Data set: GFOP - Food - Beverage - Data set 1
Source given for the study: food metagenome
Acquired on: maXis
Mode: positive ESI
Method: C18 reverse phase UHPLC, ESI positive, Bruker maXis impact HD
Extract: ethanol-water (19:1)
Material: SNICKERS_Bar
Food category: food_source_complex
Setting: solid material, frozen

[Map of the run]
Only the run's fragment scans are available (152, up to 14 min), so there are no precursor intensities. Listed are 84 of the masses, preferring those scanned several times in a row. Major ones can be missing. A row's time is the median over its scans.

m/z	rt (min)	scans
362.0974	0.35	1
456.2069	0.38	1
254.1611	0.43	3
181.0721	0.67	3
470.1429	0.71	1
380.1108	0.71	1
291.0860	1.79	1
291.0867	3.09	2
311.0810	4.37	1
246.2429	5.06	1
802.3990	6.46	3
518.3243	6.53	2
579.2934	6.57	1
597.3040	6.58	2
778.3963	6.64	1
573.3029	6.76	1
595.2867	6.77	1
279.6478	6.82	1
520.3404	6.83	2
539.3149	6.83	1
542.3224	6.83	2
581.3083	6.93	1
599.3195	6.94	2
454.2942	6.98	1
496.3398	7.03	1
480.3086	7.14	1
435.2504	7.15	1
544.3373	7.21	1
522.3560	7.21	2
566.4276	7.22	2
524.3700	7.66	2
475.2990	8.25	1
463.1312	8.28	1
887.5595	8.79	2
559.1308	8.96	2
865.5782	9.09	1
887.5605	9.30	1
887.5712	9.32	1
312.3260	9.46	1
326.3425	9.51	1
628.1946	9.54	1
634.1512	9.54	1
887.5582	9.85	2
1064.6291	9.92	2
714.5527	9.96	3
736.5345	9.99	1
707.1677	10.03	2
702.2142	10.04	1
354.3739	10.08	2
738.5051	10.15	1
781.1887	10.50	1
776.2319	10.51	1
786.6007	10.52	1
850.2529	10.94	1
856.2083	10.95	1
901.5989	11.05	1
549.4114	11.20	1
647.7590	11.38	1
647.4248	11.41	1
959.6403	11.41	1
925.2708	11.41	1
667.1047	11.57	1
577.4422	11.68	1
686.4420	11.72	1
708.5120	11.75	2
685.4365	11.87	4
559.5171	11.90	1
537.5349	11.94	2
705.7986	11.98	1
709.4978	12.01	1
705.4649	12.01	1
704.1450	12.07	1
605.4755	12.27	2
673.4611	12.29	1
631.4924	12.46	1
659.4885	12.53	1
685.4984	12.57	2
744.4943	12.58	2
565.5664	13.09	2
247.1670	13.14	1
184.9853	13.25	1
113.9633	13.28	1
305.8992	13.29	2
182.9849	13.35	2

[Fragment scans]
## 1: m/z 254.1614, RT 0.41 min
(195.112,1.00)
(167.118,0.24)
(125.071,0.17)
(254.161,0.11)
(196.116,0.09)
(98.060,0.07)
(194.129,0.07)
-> Tentatively Verpacamide A, NC(N)=NCCCC1NC(=O)C2CCCN2C1=O or a related isomer (C11H19N5O2, [M+H]+). (p = 0.68).
Annotated peaks:
254.161 = C11H20N5O2+ precursor
195.112 = C10H15N2O2+ (loss of CH5N3)
194.129 = C10H16N3O+ (loss of CH4N2O)
167.118 = C9H15N2O+ (loss of C2H5N3O)
125.071 = C6H9N2O+
98.060 = C5H8NO+

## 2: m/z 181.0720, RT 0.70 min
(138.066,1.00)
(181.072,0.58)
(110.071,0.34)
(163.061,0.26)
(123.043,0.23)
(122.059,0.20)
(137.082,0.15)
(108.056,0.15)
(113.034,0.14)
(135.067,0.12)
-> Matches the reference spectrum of Theobromine. Formula C7H8N4O2, ion [M+H]+, structure Cn1cnc2c1c(=O)[nH]c(=O)n2C.
Annotated peaks:
181.072 = C7H9N4O2+ precursor
163.061 = C7H7N4O+ (loss of H2O)
138.066 = C6H8N3O+ (loss of HNCO)
137.082 = C6H9N4+ (loss of CO2)
135.067 = C6H7N4+ (loss of CH2O2)
123.043 = C5H5N3O+•
122.059 = C5H6N4+•
113.034 = C4H5N2O2+ (loss of C3H4N2)
110.071 = C5H8N3+ (loss of C2HNO2)
108.056 = C5H6N3+ (loss of C2H3NO2)

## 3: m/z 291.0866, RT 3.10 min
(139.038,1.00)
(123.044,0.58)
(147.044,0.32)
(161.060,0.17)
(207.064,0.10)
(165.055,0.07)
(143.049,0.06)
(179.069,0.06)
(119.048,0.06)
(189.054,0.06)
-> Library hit: epicatechin; C15H14O6; [M+H]+; Oc1cc(O)c2c(c1)OC(c1ccc(O)c(O)c1)C(O)C2. Ambiguous: 3`,4,4`,5,7-Pentahydroxyflavan (Oc1cc(O)c2c(c1)OC(c1ccc(O)c(O)c1)CC2O) fits too.
Annotated peaks:
207.064 = C11H11O4+ (loss of C4H4O2)
189.054 = C11H9O3+
179.069 = C10H11O3+
165.055 = C9H9O3+
161.060 = C10H9O2+
147.044 = C9H7O2+
143.049 = C10H7O+
139.038 = C7H7O3+
123.044 = C7H7O2+
119.048 = C8H7O+

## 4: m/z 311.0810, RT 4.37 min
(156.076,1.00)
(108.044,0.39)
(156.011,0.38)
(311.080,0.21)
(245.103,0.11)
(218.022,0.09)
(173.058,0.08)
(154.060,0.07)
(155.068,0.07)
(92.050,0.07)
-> [M+H]+ of C12H14N4O4S, probably Sulfadimethoxine, COc1cc(NS(=O)(=O)c2ccc(N)cc2)nc(OC)n1. (p = 0.79).
Annotated peaks:
311.080 = C12H15N4O4S+ precursor
245.103 = C12H13N4O2+ (loss of H2O2S)
218.022 = C6H8N3O4S+ (piece *S(=O)(=O)Nc1cc(OC)nc(OC)n1)
156.076 = C6H10N3O2+ (piece *Nc1cc(OC)nc(OC)n1)
156.011 = C6H6NO2S+ (piece *S(=O)(=O)c1ccc(N)cc1)
154.060 = C6H8N3O2+ (piece *Nc1cc(OC)nc(OC)n1)
108.044 = C6H6NO+
92.050 = C6H6N+ (piece *c1ccc(N)cc1)
Structure candidates for C12H14N4O4S [M+H]+, most likely first:
0.79 Sulfadimethoxine, COc1cc(NS(=O)(=O)c2ccc(N)cc2)nc(OC)n1
0.09 sulphamoprine, COc1cc(OC)nc(NS(=O)(=O)c2ccc(N)cc2)n1
0.05 Sulfadoxine, COc1ncnc(NS(=O)(=O)c2ccc(N)cc2)c1OC
0.07 other

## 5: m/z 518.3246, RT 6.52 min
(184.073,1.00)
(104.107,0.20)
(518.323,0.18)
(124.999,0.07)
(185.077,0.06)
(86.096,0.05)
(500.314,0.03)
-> Lipid: LPC 18:3 (C26H48NO7P, [M+H]+). The chain is known only by its carbons and double bonds.
Annotated peaks:
518.323 = C26H49NO7P+ precursor
184.073 = C5H15NO4P+
124.999 = C2H6O4P+
104.107 = C5H14NO+
86.096 = C5H12N+

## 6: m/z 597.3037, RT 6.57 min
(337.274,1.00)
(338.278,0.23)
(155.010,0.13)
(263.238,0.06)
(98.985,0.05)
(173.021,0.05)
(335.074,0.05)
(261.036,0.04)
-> Tentatively the lipid LPI 18:2 (C27H49O12P, [M+H]+). (p = 0.67).
Annotated peaks:
337.274 = C21H37O3+
335.074 = C9H20O11P+
263.238 = C18H31O+
261.036 = C6H14O9P+
173.021 = C3H10O6P+
155.010 = C3H8O5P+
98.985 = H4O4P+

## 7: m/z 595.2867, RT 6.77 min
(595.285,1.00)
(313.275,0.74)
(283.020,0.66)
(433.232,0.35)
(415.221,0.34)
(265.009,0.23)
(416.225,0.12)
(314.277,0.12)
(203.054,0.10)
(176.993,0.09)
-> Probably LPI 16:0, C25H49O12P, as [M+Na]+. (p = 0.83).
Annotated peaks:
595.285 = C25H49NaO12P+ precursor
433.232 = C19H39NaO7P+
415.221 = C19H37NaO6P+
313.275 = C19H37O3+
265.009 = C6H11NaO8P+
203.054 = C8H11O6+

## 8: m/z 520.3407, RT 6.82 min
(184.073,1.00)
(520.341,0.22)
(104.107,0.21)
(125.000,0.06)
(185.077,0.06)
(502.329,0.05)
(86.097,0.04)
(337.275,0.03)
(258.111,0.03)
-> Lipid: LPC 18:2 (C26H50NO7P, [M+H]+). The chain is known only by its carbons and double bonds.
Annotated peaks:
520.341 = C26H51NO7P+ precursor
502.329 = C26H49NO6P+ (loss of H2O)
184.073 = C5H15NO4P+
125.000 = C2H6O4P+
104.107 = C5H14NO+

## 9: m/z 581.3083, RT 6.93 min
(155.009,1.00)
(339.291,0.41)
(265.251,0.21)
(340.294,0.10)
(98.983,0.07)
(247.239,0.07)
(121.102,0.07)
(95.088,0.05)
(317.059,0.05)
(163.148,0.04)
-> Tentatively the lipid LPI 18:1 (C27H51O12P, [M+H-H2O]+). Another ion of the same compound would help confirm this. (p = 0.57).
Annotated peaks:
265.251 = C18H33O+
155.009 = C3H8O5P+
121.102 = C9H13+

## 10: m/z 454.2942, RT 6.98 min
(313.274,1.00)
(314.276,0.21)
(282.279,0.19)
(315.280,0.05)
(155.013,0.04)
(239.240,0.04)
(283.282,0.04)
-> Lipid: LPE 16:0 (C21H44NO7P, [M+H]+). The spectrum gives chain length, not branching or attachment site.
Annotated peaks:
313.274 = C19H37O3+
282.279 = C18H36NO+

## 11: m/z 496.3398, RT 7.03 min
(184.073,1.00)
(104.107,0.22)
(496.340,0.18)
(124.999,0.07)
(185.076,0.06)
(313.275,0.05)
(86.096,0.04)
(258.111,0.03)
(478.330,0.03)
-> [M+H]+ of LPC 16:0, C24H50NO7P (rule-based lipid annotation). The spectrum gives chain length, not branching or attachment site.
Annotated peaks:
496.340 = C24H51NO7P+ precursor
313.275 = C19H37O3+
184.073 = C5H15NO4P+
124.999 = C2H6O4P+
104.107 = C5H14NO+
86.096 = C5H12N+

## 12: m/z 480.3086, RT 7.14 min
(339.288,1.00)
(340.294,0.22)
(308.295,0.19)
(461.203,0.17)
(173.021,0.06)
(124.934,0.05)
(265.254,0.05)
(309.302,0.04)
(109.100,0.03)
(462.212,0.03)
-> Level 3: LPE 18:1 | C23H46NO7P | [M+H]+.
Annotated peaks:
339.288 = C21H39O3+
308.295 = C20H38NO+
173.021 = C3H10O6P+

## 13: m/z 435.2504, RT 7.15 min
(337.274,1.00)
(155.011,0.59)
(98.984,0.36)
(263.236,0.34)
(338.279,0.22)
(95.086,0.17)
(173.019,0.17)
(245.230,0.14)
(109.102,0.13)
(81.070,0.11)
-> Tentatively the lipid LPA 18:2 (C21H39O7P, [M+H]+). (p = 0.58).
Annotated peaks:
337.274 = C21H37O3+ (loss of H3PO4)
263.236 = C18H31O+
155.011 = C3H8O5P+
109.102 = C8H13+
98.984 = H4O4P+
95.086 = C7H11+
81.070 = C6H9+

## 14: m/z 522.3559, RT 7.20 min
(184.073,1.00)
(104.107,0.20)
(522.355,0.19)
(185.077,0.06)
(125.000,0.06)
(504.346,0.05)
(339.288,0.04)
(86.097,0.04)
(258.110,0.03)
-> LPC 18:1, C26H52NO7P, [M+H]+; lysophosphatidylcholine by its class-specific fragments. Double-bond position and branching are not determined.
Annotated peaks:
522.355 = C26H53NO7P+ precursor
504.346 = C26H51NO6P+ (loss of H2O)
339.288 = C21H39O3+
184.073 = C5H15NO4P+
125.000 = C2H6O4P+
104.107 = C5H14NO+

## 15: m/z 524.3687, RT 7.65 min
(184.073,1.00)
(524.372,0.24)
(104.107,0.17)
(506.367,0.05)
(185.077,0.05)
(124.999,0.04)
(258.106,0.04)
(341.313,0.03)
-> LPC 18:0, C26H54NO7P, [M+H]+; lysophosphatidylcholine by its class-specific fragments. Branching and the place of the chain on the backbone are not determined.
Annotated peaks:
524.372 = C26H55NO7P+ precursor
184.073 = C5H15NO4P+
124.999 = C2H6O4P+
104.107 = C5H14NO+

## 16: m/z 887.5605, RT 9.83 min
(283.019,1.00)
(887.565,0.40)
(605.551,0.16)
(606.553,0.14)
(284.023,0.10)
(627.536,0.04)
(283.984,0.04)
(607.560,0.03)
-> Likely formula C45H85O13P ([M+Na]+, ion C45H85NaO13P+). (p = 0.97).
Annotated peaks:
887.565 = C45H85NaO13P+ precursor
627.536 = C41H71O4+
605.551 = C39H73O4+
283.019 = C6H13NaO9P+

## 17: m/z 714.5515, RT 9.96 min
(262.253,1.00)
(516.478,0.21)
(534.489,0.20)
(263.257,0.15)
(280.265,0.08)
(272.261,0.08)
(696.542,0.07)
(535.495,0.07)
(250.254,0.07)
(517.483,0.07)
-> Tentatively the lipid HexCer 34:2;O3 (C40H75NO9, [M+H]+). (p = 0.53).
Annotated peaks:
696.542 = C40H74NO8+ (loss of H2O)
534.489 = C34H64NO3+
516.478 = C34H62NO2+
280.265 = C18H34NO+
262.253 = C18H32N+

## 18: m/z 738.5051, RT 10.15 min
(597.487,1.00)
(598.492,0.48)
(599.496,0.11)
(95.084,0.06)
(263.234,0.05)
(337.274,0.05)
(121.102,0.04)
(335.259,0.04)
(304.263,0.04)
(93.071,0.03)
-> [M+H]+ of PE 36:5, C41H72NO8P (rule-based lipid annotation).
Annotated peaks:
597.487 = C39H65O4+
337.274 = C21H37O3+

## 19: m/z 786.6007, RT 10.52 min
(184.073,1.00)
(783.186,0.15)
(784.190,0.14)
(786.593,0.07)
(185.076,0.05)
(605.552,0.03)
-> Lipid: PC 36:2 (C44H84NO8P, [M+H]+).
Annotated peaks:
786.593 = C44H85NO8P+ precursor
184.073 = C5H15NO4P+

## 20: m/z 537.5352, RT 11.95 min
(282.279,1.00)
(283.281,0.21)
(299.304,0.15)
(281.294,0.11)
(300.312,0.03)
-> Tentatively N-[2-(hexadecanoylamino)ethyl]hexadecanamide, CCCCCCCCCCCCCCCC(=O)NCCNC(=O)CCCCCCCCCCCCCCC or a related isomer (C34H68N2O2, [M+H]+). (p = 0.68).
Annotated peaks:
299.304 = C18H39N2O+
282.279 = C18H36NO+
281.294 = C18H37N2+

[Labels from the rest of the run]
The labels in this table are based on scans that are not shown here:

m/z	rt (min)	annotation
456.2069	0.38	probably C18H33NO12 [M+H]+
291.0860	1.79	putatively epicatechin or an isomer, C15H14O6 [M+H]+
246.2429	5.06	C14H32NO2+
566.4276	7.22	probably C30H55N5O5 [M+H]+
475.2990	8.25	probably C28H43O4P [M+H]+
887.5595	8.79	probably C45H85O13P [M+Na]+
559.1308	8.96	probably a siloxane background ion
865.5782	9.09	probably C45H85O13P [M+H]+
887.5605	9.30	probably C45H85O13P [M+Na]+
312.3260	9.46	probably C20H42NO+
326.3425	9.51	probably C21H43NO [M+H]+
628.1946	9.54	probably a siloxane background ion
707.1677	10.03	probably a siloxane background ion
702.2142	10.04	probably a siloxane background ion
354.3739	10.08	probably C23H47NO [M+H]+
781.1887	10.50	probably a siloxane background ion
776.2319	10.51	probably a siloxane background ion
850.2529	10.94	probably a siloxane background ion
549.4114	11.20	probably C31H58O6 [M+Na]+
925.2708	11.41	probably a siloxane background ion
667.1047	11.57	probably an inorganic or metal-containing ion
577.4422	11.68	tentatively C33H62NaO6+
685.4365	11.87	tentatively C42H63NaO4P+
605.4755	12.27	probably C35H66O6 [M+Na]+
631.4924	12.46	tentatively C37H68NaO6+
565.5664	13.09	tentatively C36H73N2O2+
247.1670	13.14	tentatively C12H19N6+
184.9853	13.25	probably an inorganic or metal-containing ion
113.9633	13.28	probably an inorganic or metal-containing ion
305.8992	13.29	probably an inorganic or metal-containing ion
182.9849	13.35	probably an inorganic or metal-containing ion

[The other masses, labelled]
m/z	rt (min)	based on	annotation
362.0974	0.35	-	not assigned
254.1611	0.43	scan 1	tentatively Verpacamide A or an isomer, C11H19N5O2 [M+H]+
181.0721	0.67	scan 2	putatively Theobromine, C7H8N4O2 [M+H]+
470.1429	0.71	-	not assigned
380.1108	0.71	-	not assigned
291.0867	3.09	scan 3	putatively epicatechin or an isomer, C15H14O6 [M+H]+
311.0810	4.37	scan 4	likely Sulfadimethoxine, C12H14N4O4S [M+H]+, often an added standard
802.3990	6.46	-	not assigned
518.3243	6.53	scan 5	LPC 18:3, C26H48NO7P [M+H]+
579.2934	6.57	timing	probably [M+H-H2O]+ of the molecule that gives 597.3040 (tentatively LPI 18:2)
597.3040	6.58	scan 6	tentatively LPI 18:2, C27H49O12P [M+H]+
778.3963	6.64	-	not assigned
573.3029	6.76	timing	probably [M+H]+ of the molecule that gives 595.2867 (likely LPI 16:0)
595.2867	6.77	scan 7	likely LPI 16:0, C25H49O12P [M+Na]+
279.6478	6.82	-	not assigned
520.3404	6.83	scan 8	LPC 18:2, C26H50NO7P [M+H]+
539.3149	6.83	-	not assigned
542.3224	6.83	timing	probably [M+Na]+ of the molecule that gives 520.3404 (LPC 18:2)
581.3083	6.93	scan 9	tentatively LPI 18:1, C27H51O12P [M+H-H2O]+
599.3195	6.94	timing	probably [M+H]+ of the molecule that gives 581.3083 (tentatively LPI 18:1)
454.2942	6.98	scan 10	LPE 16:0, C21H44NO7P [M+H]+
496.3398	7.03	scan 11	LPC 16:0, C24H50NO7P [M+H]+
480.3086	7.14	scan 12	LPE 18:1, C23H46NO7P [M+H]+
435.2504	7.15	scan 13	tentatively LPA 18:2, C21H39O7P [M+H]+
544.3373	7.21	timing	probably [M+Na]+ of the molecule that gives 522.3560 (LPC 18:1)
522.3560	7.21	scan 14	LPC 18:1, C26H52NO7P [M+H]+
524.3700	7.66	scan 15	LPC 18:0, C26H54NO7P [M+H]+
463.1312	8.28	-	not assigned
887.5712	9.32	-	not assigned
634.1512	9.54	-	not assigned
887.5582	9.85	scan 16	probably C45H85O13P [M+Na]+
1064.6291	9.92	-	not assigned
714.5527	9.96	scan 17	tentatively HexCer 34:2;O3, C40H75NO9 [M+H]+
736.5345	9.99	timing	probably [M+Na]+ of the molecule that gives 714.5527 (tentatively HexCer 34:2;O3)
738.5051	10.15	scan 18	PE 36:5, C41H72NO8P [M+H]+
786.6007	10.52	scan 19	PC 36:2, C44H84NO8P [M+H]+
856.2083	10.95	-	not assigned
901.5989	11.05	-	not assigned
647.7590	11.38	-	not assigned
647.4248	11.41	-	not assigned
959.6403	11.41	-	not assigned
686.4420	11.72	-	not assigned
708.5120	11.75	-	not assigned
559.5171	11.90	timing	probably [M+Na]+ of the molecule that gives 537.5349 (tentatively N-[2-(hexadecanoylamino)ethyl]hexadecanamide or an isomer), usually a lab contaminant
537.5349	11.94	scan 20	tentatively N-[2-(hexadecanoylamino)ethyl]hexadecanamide or an isomer, C34H68N2O2 [M+H]+, usually a lab contaminant
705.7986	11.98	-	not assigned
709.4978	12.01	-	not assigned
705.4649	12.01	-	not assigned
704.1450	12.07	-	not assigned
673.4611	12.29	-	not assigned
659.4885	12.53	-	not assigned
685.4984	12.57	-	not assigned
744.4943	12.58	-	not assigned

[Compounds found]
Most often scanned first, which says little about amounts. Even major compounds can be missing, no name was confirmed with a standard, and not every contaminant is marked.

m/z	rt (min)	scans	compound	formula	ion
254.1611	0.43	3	tentatively Verpacamide A or an isomer	C11H19N5O2	[M+H]+
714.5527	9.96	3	tentatively HexCer 34:2;O3	C40H75NO9	[M+H]+
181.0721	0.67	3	putatively Theobromine	C7H8N4O2	[M+H]+
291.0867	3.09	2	putatively epicatechin or an isomer	C15H14O6	[M+H]+
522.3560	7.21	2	LPC 18:1	C26H52NO7P	[M+H]+
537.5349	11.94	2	tentatively N-[2-(hexadecanoylamino)ethyl]hexadecanamide or an isomer, usually a lab contaminant	C34H68N2O2	[M+H]+
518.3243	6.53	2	LPC 18:3	C26H48NO7P	[M+H]+
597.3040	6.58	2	tentatively LPI 18:2	C27H49O12P	[M+H]+
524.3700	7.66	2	LPC 18:0	C26H54NO7P	[M+H]+
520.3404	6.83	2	LPC 18:2	C26H50NO7P	[M+H]+
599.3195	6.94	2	tentatively LPI 18:1	C27H51O12P	probably [M+H]+
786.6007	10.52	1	PC 36:2	C44H84NO8P	[M+H]+
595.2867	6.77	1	likely LPI 16:0	C25H49O12P	[M+Na]+
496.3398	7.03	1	LPC 16:0	C24H50NO7P	[M+H]+
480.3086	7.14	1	LPE 18:1	C23H46NO7P	[M+H]+
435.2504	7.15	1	tentatively LPA 18:2	C21H39O7P	[M+H]+
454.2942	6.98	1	LPE 16:0	C21H44NO7P	[M+H]+
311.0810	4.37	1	likely Sulfadimethoxine, often an added standard	C12H14N4O4S	[M+H]+
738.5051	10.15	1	PE 36:5	C41H72NO8P	[M+H]+